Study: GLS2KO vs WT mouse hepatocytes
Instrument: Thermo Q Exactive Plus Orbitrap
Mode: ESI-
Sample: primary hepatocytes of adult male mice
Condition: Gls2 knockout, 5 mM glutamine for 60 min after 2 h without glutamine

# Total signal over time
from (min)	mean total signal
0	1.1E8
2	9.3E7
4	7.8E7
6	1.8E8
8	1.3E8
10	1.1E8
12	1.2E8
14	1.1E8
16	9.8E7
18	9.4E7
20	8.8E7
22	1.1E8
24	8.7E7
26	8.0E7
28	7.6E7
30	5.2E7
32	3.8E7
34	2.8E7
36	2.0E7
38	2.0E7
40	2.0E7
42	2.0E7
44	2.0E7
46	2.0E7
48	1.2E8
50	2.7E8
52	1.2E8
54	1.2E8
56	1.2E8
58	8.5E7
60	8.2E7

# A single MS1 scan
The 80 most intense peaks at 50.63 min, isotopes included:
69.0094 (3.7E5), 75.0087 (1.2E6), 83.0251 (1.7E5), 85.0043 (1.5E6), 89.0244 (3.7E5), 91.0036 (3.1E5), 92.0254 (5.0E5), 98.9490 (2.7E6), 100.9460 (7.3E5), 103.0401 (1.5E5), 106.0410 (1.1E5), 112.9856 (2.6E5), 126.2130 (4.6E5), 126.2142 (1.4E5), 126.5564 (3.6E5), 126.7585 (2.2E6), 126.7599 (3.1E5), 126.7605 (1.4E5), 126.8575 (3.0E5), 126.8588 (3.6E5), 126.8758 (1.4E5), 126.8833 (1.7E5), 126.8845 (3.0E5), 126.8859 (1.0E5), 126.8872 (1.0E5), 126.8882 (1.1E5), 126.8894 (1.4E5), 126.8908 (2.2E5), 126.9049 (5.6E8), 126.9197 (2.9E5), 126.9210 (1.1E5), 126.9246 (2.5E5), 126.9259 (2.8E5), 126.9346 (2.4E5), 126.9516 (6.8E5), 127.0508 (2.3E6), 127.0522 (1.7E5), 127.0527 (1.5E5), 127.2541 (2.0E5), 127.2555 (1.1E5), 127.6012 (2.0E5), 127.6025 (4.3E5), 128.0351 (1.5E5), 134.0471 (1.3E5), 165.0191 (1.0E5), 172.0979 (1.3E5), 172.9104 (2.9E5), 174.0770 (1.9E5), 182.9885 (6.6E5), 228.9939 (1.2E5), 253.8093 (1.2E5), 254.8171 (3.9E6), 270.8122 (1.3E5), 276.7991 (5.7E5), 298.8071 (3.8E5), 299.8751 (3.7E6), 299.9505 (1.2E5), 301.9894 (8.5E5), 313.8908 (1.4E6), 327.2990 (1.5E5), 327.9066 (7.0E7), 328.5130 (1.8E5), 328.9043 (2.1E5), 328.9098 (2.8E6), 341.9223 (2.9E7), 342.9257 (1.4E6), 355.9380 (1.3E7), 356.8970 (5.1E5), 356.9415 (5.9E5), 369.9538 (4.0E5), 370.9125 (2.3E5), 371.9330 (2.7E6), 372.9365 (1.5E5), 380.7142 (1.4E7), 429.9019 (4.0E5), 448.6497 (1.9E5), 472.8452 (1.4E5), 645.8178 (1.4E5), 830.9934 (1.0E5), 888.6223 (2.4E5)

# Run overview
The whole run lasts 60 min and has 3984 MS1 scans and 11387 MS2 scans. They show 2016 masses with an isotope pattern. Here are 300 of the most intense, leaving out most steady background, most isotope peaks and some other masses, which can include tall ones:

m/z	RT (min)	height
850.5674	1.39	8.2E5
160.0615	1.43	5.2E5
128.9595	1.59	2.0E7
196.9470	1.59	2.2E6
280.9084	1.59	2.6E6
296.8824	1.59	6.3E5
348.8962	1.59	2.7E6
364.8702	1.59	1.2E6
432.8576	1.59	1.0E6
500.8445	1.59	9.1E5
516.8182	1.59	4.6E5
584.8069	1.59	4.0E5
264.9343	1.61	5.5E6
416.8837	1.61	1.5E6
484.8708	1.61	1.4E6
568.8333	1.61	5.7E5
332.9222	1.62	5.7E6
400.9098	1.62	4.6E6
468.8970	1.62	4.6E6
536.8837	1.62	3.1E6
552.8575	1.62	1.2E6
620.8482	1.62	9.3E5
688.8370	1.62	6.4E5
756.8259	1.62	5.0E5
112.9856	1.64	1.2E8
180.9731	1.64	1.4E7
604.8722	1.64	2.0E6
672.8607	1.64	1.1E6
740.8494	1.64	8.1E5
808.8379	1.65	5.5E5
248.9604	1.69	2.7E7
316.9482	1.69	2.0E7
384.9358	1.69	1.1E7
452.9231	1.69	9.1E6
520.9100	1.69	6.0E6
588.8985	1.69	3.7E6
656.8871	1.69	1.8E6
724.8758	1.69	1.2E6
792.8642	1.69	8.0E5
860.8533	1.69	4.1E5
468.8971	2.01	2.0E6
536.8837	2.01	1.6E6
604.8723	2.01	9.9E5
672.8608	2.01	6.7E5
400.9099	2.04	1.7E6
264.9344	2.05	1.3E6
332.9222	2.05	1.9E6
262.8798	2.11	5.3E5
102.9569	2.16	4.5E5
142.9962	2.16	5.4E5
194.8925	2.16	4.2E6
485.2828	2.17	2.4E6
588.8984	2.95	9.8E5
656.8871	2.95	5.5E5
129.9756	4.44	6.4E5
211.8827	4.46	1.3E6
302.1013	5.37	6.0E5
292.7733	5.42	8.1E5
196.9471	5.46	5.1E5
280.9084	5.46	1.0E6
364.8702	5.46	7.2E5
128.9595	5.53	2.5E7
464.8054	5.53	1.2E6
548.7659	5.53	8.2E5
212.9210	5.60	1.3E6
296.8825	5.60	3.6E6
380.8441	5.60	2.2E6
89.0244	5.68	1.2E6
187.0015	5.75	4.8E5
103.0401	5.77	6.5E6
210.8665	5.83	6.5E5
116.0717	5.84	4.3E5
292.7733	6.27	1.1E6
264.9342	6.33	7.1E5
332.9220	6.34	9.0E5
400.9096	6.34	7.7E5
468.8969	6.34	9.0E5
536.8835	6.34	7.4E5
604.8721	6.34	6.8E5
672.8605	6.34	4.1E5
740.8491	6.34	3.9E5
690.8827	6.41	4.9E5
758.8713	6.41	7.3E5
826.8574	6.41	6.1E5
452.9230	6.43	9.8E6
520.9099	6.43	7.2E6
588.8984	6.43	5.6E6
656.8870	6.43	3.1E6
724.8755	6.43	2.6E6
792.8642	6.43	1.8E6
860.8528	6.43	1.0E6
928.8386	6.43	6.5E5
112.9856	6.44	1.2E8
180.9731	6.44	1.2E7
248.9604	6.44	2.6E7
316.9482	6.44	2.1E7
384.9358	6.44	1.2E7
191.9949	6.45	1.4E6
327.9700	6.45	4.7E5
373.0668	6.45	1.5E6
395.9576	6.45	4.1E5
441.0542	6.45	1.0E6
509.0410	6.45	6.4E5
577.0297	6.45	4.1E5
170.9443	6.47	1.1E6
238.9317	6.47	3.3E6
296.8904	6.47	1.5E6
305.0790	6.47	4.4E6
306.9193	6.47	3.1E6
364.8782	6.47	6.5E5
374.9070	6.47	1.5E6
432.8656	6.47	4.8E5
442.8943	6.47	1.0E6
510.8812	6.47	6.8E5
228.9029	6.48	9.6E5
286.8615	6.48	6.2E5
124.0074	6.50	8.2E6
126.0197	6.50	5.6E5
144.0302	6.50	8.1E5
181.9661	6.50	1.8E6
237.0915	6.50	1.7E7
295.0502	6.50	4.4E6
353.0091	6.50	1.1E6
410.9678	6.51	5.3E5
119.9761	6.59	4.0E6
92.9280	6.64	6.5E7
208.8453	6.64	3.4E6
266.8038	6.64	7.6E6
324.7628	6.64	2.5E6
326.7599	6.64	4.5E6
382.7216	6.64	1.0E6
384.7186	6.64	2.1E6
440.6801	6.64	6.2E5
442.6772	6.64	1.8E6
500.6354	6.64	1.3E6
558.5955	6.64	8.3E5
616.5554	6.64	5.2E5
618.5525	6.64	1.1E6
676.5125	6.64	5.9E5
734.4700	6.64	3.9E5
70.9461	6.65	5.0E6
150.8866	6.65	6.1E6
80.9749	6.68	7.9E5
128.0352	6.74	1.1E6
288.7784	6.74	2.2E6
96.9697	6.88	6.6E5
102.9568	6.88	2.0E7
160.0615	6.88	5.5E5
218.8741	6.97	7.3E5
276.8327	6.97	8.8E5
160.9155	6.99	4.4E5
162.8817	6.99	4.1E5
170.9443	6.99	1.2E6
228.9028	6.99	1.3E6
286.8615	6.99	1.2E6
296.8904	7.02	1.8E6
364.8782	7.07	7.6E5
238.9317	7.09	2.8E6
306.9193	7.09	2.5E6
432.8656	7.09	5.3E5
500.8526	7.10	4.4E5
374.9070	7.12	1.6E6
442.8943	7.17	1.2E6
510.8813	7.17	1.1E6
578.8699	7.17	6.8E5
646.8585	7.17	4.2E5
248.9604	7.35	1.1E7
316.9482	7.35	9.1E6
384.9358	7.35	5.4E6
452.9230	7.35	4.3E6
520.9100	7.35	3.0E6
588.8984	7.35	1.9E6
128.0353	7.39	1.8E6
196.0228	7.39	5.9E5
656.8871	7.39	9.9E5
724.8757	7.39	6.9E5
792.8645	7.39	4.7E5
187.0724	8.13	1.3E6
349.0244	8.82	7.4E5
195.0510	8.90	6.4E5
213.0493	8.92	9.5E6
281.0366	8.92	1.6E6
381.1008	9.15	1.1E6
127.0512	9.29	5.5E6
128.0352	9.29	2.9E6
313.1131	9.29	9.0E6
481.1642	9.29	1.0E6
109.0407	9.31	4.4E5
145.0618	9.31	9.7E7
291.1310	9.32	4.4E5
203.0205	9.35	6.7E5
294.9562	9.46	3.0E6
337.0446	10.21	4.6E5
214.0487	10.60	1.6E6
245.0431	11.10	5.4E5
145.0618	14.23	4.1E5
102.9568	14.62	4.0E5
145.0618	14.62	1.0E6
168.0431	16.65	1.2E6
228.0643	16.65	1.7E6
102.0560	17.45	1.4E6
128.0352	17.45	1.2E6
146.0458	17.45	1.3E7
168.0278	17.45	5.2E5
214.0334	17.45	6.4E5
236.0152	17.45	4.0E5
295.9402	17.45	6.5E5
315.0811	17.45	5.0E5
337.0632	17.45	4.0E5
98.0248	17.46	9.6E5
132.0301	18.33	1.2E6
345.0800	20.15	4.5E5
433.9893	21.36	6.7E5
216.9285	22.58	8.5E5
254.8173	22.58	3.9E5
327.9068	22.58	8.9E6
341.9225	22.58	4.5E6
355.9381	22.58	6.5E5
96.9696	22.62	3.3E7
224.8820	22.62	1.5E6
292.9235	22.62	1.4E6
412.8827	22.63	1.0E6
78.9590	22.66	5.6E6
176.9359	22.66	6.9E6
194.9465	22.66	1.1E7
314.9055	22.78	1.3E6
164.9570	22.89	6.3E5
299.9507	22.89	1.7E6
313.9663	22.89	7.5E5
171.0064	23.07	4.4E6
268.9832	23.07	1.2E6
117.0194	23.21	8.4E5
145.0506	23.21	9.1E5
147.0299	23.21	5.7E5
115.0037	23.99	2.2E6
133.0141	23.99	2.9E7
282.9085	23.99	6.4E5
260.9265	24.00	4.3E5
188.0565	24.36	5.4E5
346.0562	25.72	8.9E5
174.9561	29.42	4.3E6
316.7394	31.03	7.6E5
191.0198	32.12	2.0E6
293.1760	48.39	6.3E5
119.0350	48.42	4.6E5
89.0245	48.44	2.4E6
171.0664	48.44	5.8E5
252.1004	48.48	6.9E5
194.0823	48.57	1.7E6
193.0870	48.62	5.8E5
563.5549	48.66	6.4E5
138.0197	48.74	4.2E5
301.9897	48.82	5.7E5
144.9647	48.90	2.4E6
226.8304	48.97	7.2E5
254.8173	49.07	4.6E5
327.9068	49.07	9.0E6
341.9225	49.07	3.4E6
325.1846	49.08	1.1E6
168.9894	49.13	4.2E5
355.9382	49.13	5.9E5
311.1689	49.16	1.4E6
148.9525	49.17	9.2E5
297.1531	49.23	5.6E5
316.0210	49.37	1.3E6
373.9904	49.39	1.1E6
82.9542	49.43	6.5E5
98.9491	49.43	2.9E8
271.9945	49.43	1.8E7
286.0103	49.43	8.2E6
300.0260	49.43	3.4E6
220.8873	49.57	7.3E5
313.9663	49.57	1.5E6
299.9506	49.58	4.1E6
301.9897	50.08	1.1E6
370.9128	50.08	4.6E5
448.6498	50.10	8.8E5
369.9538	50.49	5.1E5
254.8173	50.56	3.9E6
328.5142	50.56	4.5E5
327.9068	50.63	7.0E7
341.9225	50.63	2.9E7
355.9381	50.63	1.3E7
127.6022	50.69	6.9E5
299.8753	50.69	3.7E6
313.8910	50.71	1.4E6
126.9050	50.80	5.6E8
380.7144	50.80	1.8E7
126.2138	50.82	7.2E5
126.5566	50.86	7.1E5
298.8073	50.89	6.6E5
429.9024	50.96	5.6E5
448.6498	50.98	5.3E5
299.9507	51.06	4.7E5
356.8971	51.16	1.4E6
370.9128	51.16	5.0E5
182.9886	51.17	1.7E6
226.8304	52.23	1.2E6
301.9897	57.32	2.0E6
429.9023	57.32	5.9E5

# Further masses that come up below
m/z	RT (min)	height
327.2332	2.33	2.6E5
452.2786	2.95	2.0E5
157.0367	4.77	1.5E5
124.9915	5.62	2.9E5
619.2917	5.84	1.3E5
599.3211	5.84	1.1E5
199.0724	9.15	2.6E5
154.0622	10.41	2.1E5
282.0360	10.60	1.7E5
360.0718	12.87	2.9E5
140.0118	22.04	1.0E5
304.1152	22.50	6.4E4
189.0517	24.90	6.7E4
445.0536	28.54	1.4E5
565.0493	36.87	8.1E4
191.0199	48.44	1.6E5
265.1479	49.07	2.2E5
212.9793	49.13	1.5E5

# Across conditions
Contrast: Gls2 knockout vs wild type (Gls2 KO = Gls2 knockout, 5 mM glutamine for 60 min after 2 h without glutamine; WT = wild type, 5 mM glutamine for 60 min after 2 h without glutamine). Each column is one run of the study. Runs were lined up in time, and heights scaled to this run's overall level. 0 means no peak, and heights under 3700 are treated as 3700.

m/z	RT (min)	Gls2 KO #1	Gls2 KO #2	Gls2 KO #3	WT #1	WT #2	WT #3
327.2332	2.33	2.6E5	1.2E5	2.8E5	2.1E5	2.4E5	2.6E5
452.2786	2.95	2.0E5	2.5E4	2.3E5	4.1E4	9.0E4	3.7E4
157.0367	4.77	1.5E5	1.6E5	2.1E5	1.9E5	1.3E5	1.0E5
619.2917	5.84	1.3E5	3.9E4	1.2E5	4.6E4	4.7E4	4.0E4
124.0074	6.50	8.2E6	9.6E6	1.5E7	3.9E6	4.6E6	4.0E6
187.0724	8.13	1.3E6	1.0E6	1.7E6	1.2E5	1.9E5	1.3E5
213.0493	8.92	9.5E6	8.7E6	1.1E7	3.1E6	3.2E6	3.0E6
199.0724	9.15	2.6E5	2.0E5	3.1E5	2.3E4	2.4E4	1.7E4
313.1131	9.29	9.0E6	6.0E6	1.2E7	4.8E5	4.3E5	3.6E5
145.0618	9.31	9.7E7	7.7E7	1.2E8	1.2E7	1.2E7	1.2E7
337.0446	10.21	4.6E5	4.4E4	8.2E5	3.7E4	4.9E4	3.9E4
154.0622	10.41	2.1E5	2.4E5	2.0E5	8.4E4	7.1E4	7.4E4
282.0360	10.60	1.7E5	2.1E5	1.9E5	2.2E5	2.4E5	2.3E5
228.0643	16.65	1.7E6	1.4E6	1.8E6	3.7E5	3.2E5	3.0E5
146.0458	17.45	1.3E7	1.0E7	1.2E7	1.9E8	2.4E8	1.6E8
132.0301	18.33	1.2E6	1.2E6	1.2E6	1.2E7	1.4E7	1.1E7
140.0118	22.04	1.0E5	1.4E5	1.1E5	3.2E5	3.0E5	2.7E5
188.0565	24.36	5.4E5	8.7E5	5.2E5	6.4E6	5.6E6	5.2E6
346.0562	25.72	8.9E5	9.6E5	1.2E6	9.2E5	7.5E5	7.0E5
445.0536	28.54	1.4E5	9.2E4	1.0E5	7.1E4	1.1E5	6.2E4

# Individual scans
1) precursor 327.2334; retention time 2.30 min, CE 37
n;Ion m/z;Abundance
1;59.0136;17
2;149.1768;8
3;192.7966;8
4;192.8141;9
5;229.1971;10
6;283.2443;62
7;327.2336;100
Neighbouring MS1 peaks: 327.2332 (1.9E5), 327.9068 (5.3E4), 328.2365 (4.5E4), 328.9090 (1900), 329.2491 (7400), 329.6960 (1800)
[M-H]- of FA 22:6, C22H32O2. Confidence 0.93.
Annotated peaks: m/z 59.0136 C2H3O2-; m/z 229.1971 C17H25- (loss of C5H6O2); m/z 283.2443 C21H31- (loss of CO2); m/z 327.2336 C22H31O2- (precursor)

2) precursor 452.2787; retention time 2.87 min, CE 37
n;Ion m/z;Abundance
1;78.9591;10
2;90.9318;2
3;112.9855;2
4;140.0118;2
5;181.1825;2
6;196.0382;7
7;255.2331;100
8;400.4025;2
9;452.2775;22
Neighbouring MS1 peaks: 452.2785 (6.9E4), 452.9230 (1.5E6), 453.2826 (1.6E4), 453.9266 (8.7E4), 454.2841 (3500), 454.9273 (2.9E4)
Fragments are those of a lysophosphatidylethanolamine. Mass fits LPE 16:0, C21H44NO7P, as [M-H]-.
Annotated peaks: m/z 78.9591 O3P-; m/z 196.0382 C5H11NO5P-; m/z 255.2331 C16H31O2-; m/z 452.2775 C21H43NO7P- (precursor)

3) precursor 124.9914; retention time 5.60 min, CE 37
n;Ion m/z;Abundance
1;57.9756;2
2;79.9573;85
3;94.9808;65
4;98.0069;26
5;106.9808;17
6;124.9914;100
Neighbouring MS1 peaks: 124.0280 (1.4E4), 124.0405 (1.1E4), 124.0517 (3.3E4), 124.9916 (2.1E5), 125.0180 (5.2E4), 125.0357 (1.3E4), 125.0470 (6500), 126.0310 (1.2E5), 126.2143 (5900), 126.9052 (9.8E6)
[M-H]- of C2H6O4S, probably Isethionic acid, O=S(=O)(O)CCO. Confidence 0.87. Class: Organic sulfonic acids and derivatives.
Structure candidates for C2H6O4S [M-H]-, most likely first: Isethionic acid, O=S(=O)(O)CCO, p=87%; something else, p=13%
Annotated peaks: m/z 94.9808 CH3O3S- (loss of CH2O); m/z 106.9808 C2H3O3S- (loss of H2O); m/z 124.9914 C2H5O4S- (precursor)

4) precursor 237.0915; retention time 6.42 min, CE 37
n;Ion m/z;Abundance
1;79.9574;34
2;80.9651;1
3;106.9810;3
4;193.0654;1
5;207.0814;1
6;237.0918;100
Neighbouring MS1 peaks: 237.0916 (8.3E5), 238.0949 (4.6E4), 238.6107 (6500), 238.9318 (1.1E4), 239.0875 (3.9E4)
4-(2-Hydroxyethyl)-1-piperazineethanesulfonic acid, C8H18N2O4S, [M-H]-, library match (level 2). SMILES O=S(=O)(O)CCN1CCN(CCO)CC1. Belongs to Organoheterocyclic compounds / Diazinanes.
Annotated peaks: m/z 80.9651 HO3S-; m/z 106.9810 C2H3O3S-; m/z 193.0654 C6H13N2O3S- (loss of C2H4O); m/z 207.0814 C7H15N2O3S- (loss of CH2O); m/z 237.0918 C8H17N2O4S- (precursor)

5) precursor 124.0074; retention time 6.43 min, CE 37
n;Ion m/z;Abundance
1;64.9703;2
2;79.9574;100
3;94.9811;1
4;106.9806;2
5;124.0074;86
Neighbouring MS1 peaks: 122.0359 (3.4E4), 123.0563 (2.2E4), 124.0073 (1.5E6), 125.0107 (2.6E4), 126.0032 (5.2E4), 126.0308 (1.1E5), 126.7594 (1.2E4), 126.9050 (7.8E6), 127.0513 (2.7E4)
Best structure, with high confidence: Taurine, NCCS(=O)(=O)O (C2H7NO3S, [M-H]-). Confidence 0.97. Class: Organic sulfonic acids and derivatives.
Structure candidates for C2H7NO3S [M-H]-, most likely first: Taurine, NCCS(=O)(=O)O, p=97%; something else, p=3%

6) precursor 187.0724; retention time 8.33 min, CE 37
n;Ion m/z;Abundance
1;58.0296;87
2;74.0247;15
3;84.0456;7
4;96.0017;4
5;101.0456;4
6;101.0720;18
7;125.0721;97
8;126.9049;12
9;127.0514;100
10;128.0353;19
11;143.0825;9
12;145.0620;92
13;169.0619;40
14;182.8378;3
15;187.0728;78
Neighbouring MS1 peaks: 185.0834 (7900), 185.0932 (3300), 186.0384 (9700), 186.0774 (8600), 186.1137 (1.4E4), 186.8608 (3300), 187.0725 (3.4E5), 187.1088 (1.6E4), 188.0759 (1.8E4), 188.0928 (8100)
Level 2: Aceglutamide | C7H12N2O4 | [M-H]- | CC(=O)NC(CCC(N)=O)C(=O)O. (Organic acids and derivatives / Carboxylic acids and derivatives).
Annotated peaks: m/z 58.0296 C2H4NO-; m/z 74.0247 C2H4NO2- glycinate; m/z 84.0456 C4H6NO-; m/z 101.0720 C4H9N2O- (loss of C3H2O3); m/z 125.0721 C6H9N2O- (loss of CH2O3); m/z 127.0514 C5H7N2O2- (loss of C2H4O2); m/z 128.0353 C5H6NO3- (loss of C2H5NO); m/z 143.0825 C6H11N2O2- (loss of CO2); m/z 145.0620 C5H9N2O3- (loss of C2H2O); m/z 169.0619 C7H9N2O3- (loss of H2O); m/z 187.0728 C7H11N2O4- (precursor)

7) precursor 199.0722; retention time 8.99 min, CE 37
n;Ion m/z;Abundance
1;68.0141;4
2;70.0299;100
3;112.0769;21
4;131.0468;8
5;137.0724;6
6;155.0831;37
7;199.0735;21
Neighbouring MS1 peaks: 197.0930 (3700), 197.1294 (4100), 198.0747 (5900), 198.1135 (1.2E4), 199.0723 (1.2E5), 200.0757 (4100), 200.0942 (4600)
C8H11N2O4-; most likely C8H12N2O4 as [M-H]-. No structure assigned. Confidence 0.96.
Annotated peaks: m/z 68.0141 C3H2NO-; m/z 70.0299 C3H4NO-; m/z 112.0769 C6H10NO- (loss of C2HNO3); m/z 131.0468 C4H7N2O3- (loss of C4H4O); m/z 137.0724 C7H9N2O- (loss of CH2O3); m/z 155.0831 C7H11N2O2- (loss of CO2); m/z 199.0735 C8H11N2O4- (precursor)

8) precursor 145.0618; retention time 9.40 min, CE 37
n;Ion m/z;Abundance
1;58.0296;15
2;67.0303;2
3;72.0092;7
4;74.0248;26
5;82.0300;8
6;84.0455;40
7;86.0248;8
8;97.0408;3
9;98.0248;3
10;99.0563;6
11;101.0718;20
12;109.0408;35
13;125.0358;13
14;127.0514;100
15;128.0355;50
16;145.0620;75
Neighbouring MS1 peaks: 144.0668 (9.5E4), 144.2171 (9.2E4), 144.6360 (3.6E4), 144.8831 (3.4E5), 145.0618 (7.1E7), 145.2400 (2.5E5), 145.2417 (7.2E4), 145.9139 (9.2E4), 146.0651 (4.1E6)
Neutral formula C5H10N2O3 ([M-H]-); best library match Glutamine, SMILES N=C(O)CCC(N)C(=O)O. Could also be Ala-gly (CC(N)C(=O)NCC(=O)O). Belongs to Carboxylic acids and derivatives.
Annotated peaks: m/z 58.0296 C2H4NO- (loss of C3H5NO2); m/z 72.0092 C2H2NO2- (loss of C3H7NO); m/z 74.0248 C2H4NO2- (loss of C3H5NO); m/z 84.0455 C4H6NO- (loss of CH3NO2); m/z 98.0248 C4H4NO2- (loss of CH5NO); m/z 101.0718 C4H9N2O- (loss of CO2); m/z 109.0408 C5H5N2O- (loss of 2 H2O); m/z 127.0514 C5H7N2O2- (loss of H2O); m/z 128.0355 C5H6NO3- (loss of NH3); m/z 145.0620 C5H9N2O3- (precursor)

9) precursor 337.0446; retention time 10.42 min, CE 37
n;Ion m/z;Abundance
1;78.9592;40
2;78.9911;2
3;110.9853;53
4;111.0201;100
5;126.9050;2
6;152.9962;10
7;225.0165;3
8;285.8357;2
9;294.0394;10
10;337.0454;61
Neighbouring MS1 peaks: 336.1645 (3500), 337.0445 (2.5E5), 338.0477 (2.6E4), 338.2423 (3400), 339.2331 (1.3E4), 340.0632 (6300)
Tentatively COP(=O)(O)OCC1OC(n2ccc(=O)[nH]c2=O)C(O)C1O or a related isomer (C10H15N2O9P, [M-H]-). Confidence 0.53. Class: Pyrimidine nucleotides.
Structure candidates for C10H15N2O9P [M-H]-, most likely first: COP(=O)(O)OCC1OC(n2ccc(=O)[nH]c2=O)C(O)C1O, p=40%; something else, p=60%
Annotated peaks: m/z 78.9592 O3P-; m/z 110.9853 CH4O4P-; m/z 111.0201 C4H3N2O2-; m/z 152.9962 C3H6O5P-; m/z 294.0394 C9H13NO8P- (loss of HNCO); m/z 337.0454 C10H14N2O9P- (precursor)

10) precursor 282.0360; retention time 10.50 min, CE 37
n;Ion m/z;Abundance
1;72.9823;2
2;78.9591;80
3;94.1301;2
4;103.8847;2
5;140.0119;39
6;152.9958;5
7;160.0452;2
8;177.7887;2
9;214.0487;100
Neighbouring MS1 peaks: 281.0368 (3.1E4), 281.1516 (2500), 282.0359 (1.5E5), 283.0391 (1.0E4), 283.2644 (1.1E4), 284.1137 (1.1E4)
Tentatively glycerol-3-phosphoethanolamine, NCCOP(=O)(O)OCC(O)CO (C5H14NO6P, [M-H+HCOONa]-). This ion alone may not settle the call. Confidence 0.68.
Annotated peaks: m/z 78.9591 O3P-; m/z 140.0119 C2H7NO4P-; m/z 152.9958 C3H6O5P-; m/z 214.0487 C5H13NO6P- (loss of CHNaO2)

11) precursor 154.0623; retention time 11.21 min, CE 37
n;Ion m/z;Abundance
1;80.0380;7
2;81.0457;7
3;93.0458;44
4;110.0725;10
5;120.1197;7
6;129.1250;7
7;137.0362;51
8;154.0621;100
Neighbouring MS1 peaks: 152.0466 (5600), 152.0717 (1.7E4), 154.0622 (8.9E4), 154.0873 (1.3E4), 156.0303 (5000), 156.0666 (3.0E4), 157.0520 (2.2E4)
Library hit: histidine; C6H9N3O2; [M-H]-; NC(Cc1cnc[nH]1)C(=O)O. Belongs to Organic acids and derivatives / Carboxylic acids and derivatives.
Annotated peaks: m/z 80.0380 C4H4N2-•; m/z 81.0457 C4H5N2- (piece *Cc1cnc[nH]1); m/z 93.0458 C5H5N2- (loss of CH3NO2); m/z 110.0725 C5H8N3- (loss of CO2); m/z 137.0362 C6H5N2O2- (loss of NH3); m/z 154.0621 C6H8N3O2- (precursor)

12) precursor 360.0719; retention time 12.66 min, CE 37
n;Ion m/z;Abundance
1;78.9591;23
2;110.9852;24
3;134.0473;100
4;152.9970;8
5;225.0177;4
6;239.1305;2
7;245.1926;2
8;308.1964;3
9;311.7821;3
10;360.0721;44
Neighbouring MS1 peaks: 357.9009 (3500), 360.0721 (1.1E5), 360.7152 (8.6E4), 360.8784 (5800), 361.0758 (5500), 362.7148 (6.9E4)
Tentatively COP(=O)(O)OCC1OC(n2cnc3c(N)ncnc32)C(O)C1O or a related isomer (C11H16N5O7P, [M-H]-). Confidence 0.53. Class: Purine nucleotides.
Structure candidates for C11H16N5O7P [M-H]-, most likely first: COP(=O)(O)OCC1OC(n2cnc3c(N)ncnc32)C(O)C1O, p=42%; COP(=O)(O)OC1C(CO)OC(n2cnc3c(N)ncnc32)C1O, p=3%; something else, p=55%
Annotated peaks: m/z 78.9591 O3P-; m/z 110.9852 CH4O4P-; m/z 134.0473 C5H4N5-; m/z 360.0721 C11H15N5O7P- (precursor)

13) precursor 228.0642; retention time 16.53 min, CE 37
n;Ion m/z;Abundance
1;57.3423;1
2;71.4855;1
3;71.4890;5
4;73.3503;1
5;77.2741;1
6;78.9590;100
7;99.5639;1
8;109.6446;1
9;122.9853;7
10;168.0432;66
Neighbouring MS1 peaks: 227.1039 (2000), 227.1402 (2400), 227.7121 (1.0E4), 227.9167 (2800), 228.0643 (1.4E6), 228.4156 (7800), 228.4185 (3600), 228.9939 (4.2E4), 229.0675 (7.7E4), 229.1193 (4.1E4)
[M+HCOO]- of C5H14NO4P, probably Phosphocholine, C[N+](C)(C)CCOP(=O)([O-])O. Confidence 0.88.
Structure candidates, most likely first: Phosphocholine, C[N+](C)(C)CCOP(=O)([O-])O as [M+HCOO]-, p=88%; Demanyl phosphate, CN(C)CCOP(=O)(O)O as [M+CH3COO]-, p=3%; something else, p=9%
Annotated peaks: m/z 78.9590 O3P- metaphosphate; m/z 122.9853 C2H4O4P-; m/z 168.0432 C4H11NO4P- (piece *[N+](C)(C)CCOP(=O)([O-])O)

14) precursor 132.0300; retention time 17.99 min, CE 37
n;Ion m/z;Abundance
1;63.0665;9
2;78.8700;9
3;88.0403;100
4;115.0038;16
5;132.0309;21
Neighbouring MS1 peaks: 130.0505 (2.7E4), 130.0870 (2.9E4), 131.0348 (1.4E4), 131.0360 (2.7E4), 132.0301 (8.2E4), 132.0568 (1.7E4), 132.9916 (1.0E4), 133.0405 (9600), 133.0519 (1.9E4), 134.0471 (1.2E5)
C4H6NO4-; most likely C4H7NO4 as [M-H]-. No structure assigned. Confidence 0.99.
Structure candidates for C4H7NO4 [M-H]-, most likely first: Aspartic acid, NC(CC(=O)O)C(=O)O, p=48%; something else, p=52%
Annotated peaks: m/z 88.0403 C3H6NO2- (loss of CO2); m/z 115.0038 C4H3O4- (loss of NH3); m/z 132.0309 C4H6NO4- (precursor)

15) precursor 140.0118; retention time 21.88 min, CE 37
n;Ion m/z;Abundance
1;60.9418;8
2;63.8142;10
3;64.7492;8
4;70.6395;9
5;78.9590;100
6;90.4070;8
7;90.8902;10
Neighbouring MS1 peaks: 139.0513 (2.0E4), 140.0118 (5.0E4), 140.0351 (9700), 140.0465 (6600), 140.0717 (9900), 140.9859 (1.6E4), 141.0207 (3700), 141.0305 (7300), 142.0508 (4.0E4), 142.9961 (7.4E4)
C2H7NO4P-; most likely C2H8NO4P as [M-H]-. No structure assigned. Confidence 0.98. Class: Organic phosphoric acids and derivatives.
Structure candidates for C2H8NO4P [M-H]-, most likely first: Ethanolamine phosphate, NCCOP(=O)(O)O, p=41%; [methoxy(methyl)amino]phosphonic acid, CON(C)P(=O)(O)O, p=6%; [(1r)-2-Amino-1-Hydroxyethyl]phosphonic Acid, NCC(O)P(=O)(O)O, p=4%; 1-aminoethyl dihydrogen phosphate, CC(N)OP(=O)(O)O, p=4%; something else, p=45%
Annotated peaks: m/z 78.9590 O3P- (loss of C2H7NO)

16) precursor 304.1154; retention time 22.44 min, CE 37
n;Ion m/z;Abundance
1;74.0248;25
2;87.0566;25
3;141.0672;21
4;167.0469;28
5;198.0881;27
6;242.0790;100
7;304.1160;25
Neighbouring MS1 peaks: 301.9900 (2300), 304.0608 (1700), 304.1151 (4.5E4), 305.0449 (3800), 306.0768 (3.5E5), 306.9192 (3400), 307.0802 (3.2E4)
Tentatively Glu-Thr-Gly, CC(O)C(NC(=O)C(N)CCC(=O)O)C(=O)NCC(=O)O or a related isomer (C11H19N3O7, [M-H]-). Confidence 0.51.
Structure candidates for C11H19N3O7 [M-H]-, most likely first: Glu-Thr-Gly, CC(O)C(NC(=O)C(N)CCC(=O)O)C(=O)NCC(=O)O, p=42%; Glu-Gly-Thr, CC(O)C(NC(=O)CNC(=O)C(N)CCC(=O)O)C(=O)O, p=13%; something else, p=45%
Annotated peaks: m/z 74.0248 C2H4NO2-; m/z 87.0566 C3H7N2O-; m/z 141.0672 C6H9N2O2-; m/z 167.0469 C7H7N2O3-; m/z 198.0881 C8H12N3O3-; m/z 242.0790 C9H12N3O5- (loss of C2H6O2); m/z 304.1160 C11H18N3O7- (precursor)

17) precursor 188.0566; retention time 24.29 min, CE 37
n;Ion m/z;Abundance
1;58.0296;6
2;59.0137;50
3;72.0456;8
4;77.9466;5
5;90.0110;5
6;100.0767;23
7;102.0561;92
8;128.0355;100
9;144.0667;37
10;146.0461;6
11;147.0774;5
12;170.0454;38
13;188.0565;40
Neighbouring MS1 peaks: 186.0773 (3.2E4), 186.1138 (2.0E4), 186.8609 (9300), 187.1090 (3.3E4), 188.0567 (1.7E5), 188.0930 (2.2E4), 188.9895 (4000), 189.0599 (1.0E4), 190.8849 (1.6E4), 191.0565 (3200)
Putatively N-acetyl-dl-glutamic acid (C7H11NO5, [M-H]-): CC(=O)NC(CCC(=O)O)C(=O)O. Compound class: Carboxylic acids and derivatives.
Annotated peaks: m/z 58.0296 C2H4NO-; m/z 59.0137 C2H3O2- acetate or sugar cross-ring ion; m/z 100.0767 C5H10NO- (loss of C2O4); m/z 102.0561 C4H8NO2- (loss of C3H2O3); m/z 128.0355 C5H6NO3- (piece *CC(NC(C)=O)C(=O)O); m/z 144.0667 C6H10NO3- (loss of CO2); m/z 146.0461 C5H8NO4- (loss of C2H2O); m/z 170.0454 C7H8NO4- (loss of H2O); m/z 188.0565 C7H10NO5- (precursor)

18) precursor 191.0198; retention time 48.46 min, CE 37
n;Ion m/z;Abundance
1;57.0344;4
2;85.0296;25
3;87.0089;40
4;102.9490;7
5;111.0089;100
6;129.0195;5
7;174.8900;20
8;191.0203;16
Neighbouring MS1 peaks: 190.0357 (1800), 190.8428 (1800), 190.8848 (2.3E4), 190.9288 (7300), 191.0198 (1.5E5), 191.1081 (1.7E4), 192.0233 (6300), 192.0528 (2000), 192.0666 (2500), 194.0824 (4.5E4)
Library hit: Citric acid; C6H8O7; [M-H]-; O=C(O)CC(O)(CC(=O)O)C(=O)O. (Organic acids and derivatives / Carboxylic acids and derivatives).
Annotated peaks: m/z 57.0344 C3H5O-; m/z 85.0296 C4H5O2-; m/z 87.0089 C3H3O3-; m/z 111.0089 C5H3O3- (loss of CH4O4); m/z 129.0195 C5H5O4- (loss of CH2O3); m/z 191.0203 C6H7O7- (precursor)

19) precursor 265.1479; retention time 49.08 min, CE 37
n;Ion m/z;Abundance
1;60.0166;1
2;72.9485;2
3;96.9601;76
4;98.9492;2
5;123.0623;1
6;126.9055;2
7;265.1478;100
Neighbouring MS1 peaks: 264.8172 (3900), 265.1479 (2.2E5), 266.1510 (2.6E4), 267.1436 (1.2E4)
Tentatively Dodecyl sulfate, CCCCCCCCCCCCOS(=O)(=O)O or a related isomer (C12H26O4S, [M-H]-). Confidence 0.52. Class: Organic sulfuric acids and derivatives.
Annotated peaks: m/z 96.9601 HO4S-; m/z 265.1478 C12H25O4S- (precursor)

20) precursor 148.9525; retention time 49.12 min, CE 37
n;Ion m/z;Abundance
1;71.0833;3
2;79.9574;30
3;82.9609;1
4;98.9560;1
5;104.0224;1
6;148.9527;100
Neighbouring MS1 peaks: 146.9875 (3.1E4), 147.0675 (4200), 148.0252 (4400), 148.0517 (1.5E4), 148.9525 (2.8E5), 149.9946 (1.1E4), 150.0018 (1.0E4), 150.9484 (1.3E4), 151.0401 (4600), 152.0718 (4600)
Best structure, with high confidence: Trifluoromethanesulfonic acid, O=S(=O)(O)C(F)(F)F (CHF3O3S, [M-H]-). Confidence 0.95. Class: Organic sulfonic acids and derivatives.
Structure candidates for CHF3O3S [M-H]-, most likely first: Trifluoromethanesulfonic acid, O=S(=O)(O)C(F)(F)F, p=95%; something else, p=5%
Annotated peaks: m/z 82.9609 FO2S- (loss of CF2O); m/z 148.9527 CF3O3S- (precursor)

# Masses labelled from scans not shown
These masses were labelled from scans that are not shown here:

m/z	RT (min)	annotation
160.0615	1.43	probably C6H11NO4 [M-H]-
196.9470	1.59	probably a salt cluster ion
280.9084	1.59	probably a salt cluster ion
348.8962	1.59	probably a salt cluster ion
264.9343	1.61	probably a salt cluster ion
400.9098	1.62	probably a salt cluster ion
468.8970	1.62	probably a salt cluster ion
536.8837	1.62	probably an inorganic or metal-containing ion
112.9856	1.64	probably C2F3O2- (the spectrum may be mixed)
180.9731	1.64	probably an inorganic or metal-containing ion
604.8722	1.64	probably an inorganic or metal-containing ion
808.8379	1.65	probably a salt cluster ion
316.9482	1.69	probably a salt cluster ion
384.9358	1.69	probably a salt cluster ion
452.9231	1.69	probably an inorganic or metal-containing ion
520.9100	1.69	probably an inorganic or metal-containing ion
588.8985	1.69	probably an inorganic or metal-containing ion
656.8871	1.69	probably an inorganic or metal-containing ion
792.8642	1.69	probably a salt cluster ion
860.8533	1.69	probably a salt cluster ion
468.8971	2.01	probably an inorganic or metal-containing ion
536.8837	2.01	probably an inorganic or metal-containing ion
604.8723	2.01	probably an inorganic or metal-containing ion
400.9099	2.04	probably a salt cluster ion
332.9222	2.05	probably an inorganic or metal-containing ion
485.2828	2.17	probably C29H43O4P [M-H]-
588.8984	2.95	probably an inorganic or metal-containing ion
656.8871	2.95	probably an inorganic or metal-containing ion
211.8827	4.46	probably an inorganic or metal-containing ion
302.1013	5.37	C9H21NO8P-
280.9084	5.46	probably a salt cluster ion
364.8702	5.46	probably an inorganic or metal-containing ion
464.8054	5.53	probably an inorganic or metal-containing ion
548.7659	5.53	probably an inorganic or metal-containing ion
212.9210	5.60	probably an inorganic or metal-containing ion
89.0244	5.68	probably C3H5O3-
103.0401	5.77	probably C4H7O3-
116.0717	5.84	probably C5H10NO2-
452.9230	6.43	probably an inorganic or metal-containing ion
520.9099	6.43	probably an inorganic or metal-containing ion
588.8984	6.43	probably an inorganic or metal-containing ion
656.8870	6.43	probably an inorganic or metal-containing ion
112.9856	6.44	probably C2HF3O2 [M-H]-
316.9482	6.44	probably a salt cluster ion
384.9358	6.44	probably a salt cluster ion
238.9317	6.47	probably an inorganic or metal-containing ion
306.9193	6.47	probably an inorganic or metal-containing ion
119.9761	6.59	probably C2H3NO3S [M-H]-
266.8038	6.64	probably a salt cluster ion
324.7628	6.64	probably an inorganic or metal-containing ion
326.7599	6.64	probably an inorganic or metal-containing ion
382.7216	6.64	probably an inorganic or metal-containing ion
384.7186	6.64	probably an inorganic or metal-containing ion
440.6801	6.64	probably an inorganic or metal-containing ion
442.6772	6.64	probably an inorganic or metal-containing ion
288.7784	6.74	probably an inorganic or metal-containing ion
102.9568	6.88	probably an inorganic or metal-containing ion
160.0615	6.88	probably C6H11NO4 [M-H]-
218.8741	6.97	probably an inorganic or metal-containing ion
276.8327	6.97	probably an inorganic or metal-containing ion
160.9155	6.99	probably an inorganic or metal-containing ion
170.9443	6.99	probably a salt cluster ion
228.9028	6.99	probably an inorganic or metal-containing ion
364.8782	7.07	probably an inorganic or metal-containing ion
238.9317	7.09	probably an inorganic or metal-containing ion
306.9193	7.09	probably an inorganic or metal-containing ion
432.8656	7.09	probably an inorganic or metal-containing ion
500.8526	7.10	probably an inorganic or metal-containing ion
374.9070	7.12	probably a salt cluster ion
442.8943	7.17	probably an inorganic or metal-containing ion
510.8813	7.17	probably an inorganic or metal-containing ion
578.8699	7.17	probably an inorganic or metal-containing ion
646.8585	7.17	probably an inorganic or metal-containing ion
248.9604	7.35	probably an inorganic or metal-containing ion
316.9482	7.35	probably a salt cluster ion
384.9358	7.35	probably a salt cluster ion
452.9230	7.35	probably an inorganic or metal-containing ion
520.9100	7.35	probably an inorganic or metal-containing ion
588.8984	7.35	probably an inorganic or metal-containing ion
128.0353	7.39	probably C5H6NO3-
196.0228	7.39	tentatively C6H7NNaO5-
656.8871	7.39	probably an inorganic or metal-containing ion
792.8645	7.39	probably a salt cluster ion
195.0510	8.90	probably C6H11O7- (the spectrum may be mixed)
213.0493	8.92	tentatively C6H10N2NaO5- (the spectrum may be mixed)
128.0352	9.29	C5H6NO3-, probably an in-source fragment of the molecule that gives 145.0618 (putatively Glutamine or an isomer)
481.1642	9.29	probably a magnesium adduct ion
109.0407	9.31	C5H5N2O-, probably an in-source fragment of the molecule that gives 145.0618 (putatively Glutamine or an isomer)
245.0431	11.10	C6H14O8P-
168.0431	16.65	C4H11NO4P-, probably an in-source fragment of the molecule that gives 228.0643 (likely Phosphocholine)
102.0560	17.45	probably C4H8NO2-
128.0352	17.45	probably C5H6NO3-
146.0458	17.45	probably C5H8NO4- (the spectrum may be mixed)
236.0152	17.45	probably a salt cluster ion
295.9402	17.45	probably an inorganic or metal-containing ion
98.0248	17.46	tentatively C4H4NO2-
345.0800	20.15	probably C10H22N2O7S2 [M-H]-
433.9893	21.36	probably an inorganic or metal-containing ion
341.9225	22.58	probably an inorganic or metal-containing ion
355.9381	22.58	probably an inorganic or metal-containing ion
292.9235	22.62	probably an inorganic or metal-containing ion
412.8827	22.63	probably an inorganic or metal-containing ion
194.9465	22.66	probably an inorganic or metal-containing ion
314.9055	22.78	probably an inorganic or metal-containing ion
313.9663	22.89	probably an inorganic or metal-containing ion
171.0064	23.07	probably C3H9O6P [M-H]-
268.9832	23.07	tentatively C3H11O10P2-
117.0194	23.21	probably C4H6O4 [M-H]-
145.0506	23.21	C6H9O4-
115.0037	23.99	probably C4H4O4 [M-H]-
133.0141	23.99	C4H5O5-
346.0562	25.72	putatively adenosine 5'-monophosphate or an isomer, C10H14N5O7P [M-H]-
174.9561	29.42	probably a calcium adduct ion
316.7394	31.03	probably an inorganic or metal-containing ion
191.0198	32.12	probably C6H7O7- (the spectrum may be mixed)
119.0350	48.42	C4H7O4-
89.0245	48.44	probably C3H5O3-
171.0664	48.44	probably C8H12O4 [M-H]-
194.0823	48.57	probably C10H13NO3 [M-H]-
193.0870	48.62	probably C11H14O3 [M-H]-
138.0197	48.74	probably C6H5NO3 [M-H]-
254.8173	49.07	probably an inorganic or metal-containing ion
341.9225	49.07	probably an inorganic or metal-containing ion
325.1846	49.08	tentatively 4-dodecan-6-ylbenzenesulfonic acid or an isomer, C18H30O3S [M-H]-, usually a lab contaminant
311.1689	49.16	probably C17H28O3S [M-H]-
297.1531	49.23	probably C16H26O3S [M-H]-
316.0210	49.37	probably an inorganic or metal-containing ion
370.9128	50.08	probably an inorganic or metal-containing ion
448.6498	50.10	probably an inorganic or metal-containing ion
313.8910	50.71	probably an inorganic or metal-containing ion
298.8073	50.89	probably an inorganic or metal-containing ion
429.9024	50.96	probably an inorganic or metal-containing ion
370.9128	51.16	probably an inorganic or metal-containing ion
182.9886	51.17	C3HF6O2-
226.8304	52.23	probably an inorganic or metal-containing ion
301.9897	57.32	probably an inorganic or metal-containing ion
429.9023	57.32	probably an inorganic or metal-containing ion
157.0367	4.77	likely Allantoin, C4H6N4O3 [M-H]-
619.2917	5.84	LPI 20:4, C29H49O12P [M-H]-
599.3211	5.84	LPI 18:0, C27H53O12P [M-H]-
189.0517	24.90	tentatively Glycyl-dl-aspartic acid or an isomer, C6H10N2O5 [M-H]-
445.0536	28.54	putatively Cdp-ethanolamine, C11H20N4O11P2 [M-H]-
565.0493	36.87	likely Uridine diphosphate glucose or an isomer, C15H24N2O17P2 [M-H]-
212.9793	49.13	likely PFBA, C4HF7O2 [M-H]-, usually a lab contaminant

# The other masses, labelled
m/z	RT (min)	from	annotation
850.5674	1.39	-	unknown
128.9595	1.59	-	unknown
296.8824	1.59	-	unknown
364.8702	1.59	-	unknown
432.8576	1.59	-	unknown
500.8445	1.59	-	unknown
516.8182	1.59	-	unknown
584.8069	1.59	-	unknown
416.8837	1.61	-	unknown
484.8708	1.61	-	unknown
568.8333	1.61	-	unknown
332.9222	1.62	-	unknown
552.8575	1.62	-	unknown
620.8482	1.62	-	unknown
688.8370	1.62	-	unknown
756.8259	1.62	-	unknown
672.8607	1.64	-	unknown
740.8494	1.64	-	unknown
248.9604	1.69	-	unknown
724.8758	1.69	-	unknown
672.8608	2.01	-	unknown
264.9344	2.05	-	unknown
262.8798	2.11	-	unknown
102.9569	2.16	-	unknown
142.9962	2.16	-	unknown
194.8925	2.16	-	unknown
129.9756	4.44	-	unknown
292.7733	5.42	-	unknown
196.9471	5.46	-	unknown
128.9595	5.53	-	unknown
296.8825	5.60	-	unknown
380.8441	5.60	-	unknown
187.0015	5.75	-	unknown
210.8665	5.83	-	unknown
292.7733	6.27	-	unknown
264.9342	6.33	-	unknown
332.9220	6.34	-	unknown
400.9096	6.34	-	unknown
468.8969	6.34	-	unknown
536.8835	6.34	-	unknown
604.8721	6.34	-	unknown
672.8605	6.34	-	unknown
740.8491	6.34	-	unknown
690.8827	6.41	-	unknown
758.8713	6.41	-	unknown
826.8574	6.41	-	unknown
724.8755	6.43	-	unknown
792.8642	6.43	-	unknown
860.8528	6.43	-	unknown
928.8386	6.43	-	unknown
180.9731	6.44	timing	probably [M-H+HCOONa]- of the molecule that gives 112.9856 (C2HF3O2)
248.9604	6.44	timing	probably [2M+Na-2H]- of the molecule that gives 112.9856 (C2HF3O2)
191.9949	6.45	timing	probably [M-H+HCOONa]- of the molecule that gives 124.0074 (Taurine)
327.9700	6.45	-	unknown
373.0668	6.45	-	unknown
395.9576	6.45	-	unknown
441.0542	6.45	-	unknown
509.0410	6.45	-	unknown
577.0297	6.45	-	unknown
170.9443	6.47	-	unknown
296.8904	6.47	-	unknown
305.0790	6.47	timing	probably [M-H+HCOONa]- of the molecule that gives 237.0915 (C8H18N2O4S), usually a lab contaminant
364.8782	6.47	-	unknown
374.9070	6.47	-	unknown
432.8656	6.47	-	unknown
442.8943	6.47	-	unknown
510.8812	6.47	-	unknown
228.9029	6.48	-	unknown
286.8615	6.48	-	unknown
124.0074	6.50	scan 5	Taurine, C2H7NO3S [M-H]-
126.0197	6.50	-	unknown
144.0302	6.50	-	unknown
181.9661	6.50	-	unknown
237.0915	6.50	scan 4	putatively 4-(2-Hydroxyethyl)-1-piperazineethanesulfonic acid, C8H18N2O4S [M-H]-, usually a lab contaminant
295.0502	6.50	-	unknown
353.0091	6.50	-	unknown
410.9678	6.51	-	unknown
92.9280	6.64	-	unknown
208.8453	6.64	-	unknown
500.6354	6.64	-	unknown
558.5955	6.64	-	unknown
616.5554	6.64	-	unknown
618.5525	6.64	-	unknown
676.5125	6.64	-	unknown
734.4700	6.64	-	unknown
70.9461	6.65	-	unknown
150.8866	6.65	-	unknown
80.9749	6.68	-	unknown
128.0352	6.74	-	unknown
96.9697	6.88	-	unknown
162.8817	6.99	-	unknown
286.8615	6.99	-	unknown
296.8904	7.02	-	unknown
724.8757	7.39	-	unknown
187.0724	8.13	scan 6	putatively Aceglutamide, C7H12N2O4 [M-H]-
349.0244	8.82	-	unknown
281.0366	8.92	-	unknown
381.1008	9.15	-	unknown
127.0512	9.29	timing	probably [M-H-H2O]- of the molecule that gives 145.0618 (putatively Glutamine or an isomer)
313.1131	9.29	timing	probably [2M+Na-2H]- of the molecule that gives 145.0618 (putatively Glutamine or an isomer)
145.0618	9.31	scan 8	putatively Glutamine or an isomer, C5H10N2O3 [M-H]-
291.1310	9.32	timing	probably [2M-H]- of the molecule that gives 145.0618 (putatively Glutamine or an isomer)
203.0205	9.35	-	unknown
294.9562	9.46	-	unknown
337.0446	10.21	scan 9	tentatively COP(=O)(O)OCC1OC(n2ccc(=O)[nH]c2=O)C(O)C1O or an isomer, C10H15N2O9P [M-H]-
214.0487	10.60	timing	probably [M-H]- of the molecule that gives 282.0360 (tentatively glycerol-3-phosphoethanolamine)
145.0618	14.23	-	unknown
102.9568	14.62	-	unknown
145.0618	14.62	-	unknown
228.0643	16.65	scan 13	likely Phosphocholine, C5H14NO4P [M+HCOO]-
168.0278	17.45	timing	probably [M+Na-2H]- of the molecule that gives 146.0458 (C5H9NO4)
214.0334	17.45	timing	probably [M-H+HCOONa]- of the molecule that gives 146.0458 (C5H9NO4)
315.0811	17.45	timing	probably [2M+Na-2H]- of the molecule that gives 146.0458 (C5H9NO4)
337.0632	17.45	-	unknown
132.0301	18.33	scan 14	probably C4H7NO4 [M-H]-
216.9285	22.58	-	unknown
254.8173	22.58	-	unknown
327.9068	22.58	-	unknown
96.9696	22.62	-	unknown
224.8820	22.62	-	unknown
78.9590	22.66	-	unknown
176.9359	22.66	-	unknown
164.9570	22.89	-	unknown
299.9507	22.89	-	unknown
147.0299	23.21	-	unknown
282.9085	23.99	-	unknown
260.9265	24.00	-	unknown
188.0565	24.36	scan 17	putatively N-acetyl-dl-glutamic acid, C7H11NO5 [M-H]-
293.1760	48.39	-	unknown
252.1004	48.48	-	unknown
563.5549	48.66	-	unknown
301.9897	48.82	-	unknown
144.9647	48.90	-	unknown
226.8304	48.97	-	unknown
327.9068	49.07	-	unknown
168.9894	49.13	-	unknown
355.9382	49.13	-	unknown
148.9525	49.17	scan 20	Trifluoromethanesulfonic acid, CHF3O3S [M-H]-, usually a lab contaminant
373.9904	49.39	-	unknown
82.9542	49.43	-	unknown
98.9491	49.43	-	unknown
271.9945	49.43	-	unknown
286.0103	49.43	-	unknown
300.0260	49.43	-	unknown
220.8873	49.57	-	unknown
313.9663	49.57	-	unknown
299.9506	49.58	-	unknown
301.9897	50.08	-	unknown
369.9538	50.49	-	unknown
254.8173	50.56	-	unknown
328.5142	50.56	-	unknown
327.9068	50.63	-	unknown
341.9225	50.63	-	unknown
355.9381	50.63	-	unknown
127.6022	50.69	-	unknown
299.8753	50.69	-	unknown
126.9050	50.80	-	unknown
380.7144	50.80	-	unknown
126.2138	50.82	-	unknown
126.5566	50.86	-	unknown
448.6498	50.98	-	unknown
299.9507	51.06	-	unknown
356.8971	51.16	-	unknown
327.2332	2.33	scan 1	FA 22:6, C22H32O2 [M-H]-
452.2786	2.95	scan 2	LPE 16:0, C21H44NO7P [M-H]-
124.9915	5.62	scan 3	likely Isethionic acid, C2H6O4S [M-H]-
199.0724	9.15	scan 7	probably C8H12N2O4 [M-H]-
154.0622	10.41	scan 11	putatively histidine, C6H9N3O2 [M-H]-
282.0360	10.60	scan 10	tentatively glycerol-3-phosphoethanolamine, C5H14NO6P [M-H+HCOONa]-
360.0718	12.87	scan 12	tentatively COP(=O)(O)OCC1OC(n2cnc3c(N)ncnc32)C(O)C1O or an isomer, C11H16N5O7P [M-H]-
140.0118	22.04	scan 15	probably C2H8NO4P [M-H]-
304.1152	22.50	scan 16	tentatively Glu-Thr-Gly or an isomer, C11H19N3O7 [M-H]-
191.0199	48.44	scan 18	putatively Citric acid, C6H8O7 [M-H]-
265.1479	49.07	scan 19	tentatively Dodecyl sulfate or an isomer, C12H26O4S [M-H]-, usually a lab contaminant

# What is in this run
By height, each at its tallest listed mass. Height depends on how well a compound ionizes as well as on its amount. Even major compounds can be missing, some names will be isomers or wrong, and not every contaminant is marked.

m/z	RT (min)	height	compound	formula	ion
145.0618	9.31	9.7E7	putatively Glutamine or an isomer	C5H10N2O3	[M-H]-
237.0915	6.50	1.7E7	putatively 4-(2-Hydroxyethyl)-1-piperazineethanesulfonic acid, usually a lab contaminant	C8H18N2O4S	[M-H]-
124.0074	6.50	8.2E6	Taurine	C2H7NO3S	[M-H]-
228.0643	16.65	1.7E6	likely Phosphocholine	C5H14NO4P	[M+HCOO]-
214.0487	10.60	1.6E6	tentatively glycerol-3-phosphoethanolamine	C5H14NO6P	probably [M-H]-
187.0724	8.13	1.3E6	putatively Aceglutamide	C7H12N2O4	[M-H]-
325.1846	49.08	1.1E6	tentatively 4-dodecan-6-ylbenzenesulfonic acid or an isomer, usually a lab contaminant	C18H30O3S	[M-H]-
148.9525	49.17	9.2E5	Trifluoromethanesulfonic acid, usually a lab contaminant	CHF3O3S	[M-H]-
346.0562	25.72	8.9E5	putatively adenosine 5'-monophosphate or an isomer	C10H14N5O7P	[M-H]-
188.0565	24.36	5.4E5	putatively N-acetyl-dl-glutamic acid	C7H11NO5	[M-H]-
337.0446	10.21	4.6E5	tentatively COP(=O)(O)OCC1OC(n2ccc(=O)[nH]c2=O)C(O)C1O or an isomer	C10H15N2O9P	[M-H]-
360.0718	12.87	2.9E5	tentatively COP(=O)(O)OCC1OC(n2cnc3c(N)ncnc32)C(O)C1O or an isomer	C11H16N5O7P	[M-H]-
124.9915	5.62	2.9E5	likely Isethionic acid	C2H6O4S	[M-H]-
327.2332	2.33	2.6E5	FA 22:6	C22H32O2	[M-H]-
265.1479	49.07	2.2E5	tentatively Dodecyl sulfate or an isomer, usually a lab contaminant	C12H26O4S	[M-H]-
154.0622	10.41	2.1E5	putatively histidine	C6H9N3O2	[M-H]-
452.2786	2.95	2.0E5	LPE 16:0	C21H44NO7P	[M-H]-
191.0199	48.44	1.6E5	putatively Citric acid	C6H8O7	[M-H]-
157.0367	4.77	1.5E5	likely Allantoin	C4H6N4O3	[M-H]-
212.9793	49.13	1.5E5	likely PFBA, usually a lab contaminant	C4HF7O2	[M-H]-
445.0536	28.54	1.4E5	putatively Cdp-ethanolamine	C11H20N4O11P2	[M-H]-
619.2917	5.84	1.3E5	LPI 20:4	C29H49O12P	[M-H]-
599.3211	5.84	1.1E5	LPI 18:0	C27H53O12P	[M-H]-
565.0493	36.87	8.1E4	likely Uridine diphosphate glucose or an isomer	C15H24N2O17P2	[M-H]-
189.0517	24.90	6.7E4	tentatively Glycyl-dl-aspartic acid or an isomer	C6H10N2O5	[M-H]-
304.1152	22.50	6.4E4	tentatively Glu-Thr-Gly or an isomer	C11H19N3O7	[M-H]-

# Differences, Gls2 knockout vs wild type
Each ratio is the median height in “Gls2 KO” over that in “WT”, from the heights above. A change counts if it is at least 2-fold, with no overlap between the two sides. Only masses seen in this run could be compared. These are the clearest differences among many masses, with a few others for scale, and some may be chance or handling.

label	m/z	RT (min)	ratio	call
probably [2M+Na-2H]- of the molecule that gives 145.0618 (putatively Glutamine or an isomer)	313.1131	9.29	21	more in Gls2 KO
tentatively COP(=O)(O)OCC1OC(n2ccc(=O)[nH]c2=O)C(O)C1O or an isomer, C10H15N2O9P [M-H]-	337.0446	10.21	12	not clearly different
probably C8H12N2O4 [M-H]-	199.0724	9.15	11	more in Gls2 KO
putatively Aceglutamide, C7H12N2O4 [M-H]-	187.0724	8.13	10	more in Gls2 KO
putatively Glutamine or an isomer, C5H10N2O3 [M-H]-	145.0618	9.31	8.1	more in Gls2 KO
likely Phosphocholine, C5H14NO4P [M+HCOO]-	228.0643	16.65	5.3	more in Gls2 KO
LPE 16:0, C21H44NO7P [M-H]-	452.2786	2.95	4.9	not clearly different
tentatively C6H10N2NaO5- (the spectrum may be mixed)	213.0493	8.92	3.1	more in Gls2 KO
putatively histidine, C6H9N3O2 [M-H]-	154.0622	10.41	2.8	more in Gls2 KO
LPI 20:4, C29H49O12P [M-H]-	619.2917	5.84	2.6	not clearly different
Taurine, C2H7NO3S [M-H]-	124.0074	6.50	2.4	more in Gls2 KO
putatively Cdp-ethanolamine, C11H20N4O11P2 [M-H]-	445.0536	28.54	1.4	not clearly different
putatively adenosine 5'-monophosphate or an isomer, C10H14N5O7P [M-H]-	346.0562	25.72	1.3	not clearly different
likely Allantoin, C4H6N4O3 [M-H]-	157.0367	4.77	1.2	not clearly different
FA 22:6, C22H32O2 [M-H]-	327.2332	2.33	1.1	not clearly different
tentatively glycerol-3-phosphoethanolamine, C5H14NO6P [M-H+HCOONa]-	282.0360	10.60	0.83	not clearly different
probably C2H8NO4P [M-H]-	140.0118	22.04	0.37	less in Gls2 KO
probably C4H7NO4 [M-H]-	132.0301	18.33	0.1	less in Gls2 KO
putatively N-acetyl-dl-glutamic acid, C7H11NO5 [M-H]-	188.0565	24.36	0.096	less in Gls2 KO
probably C5H8NO4- (the spectrum may be mixed)	146.0458	17.45	0.063	less in Gls2 KO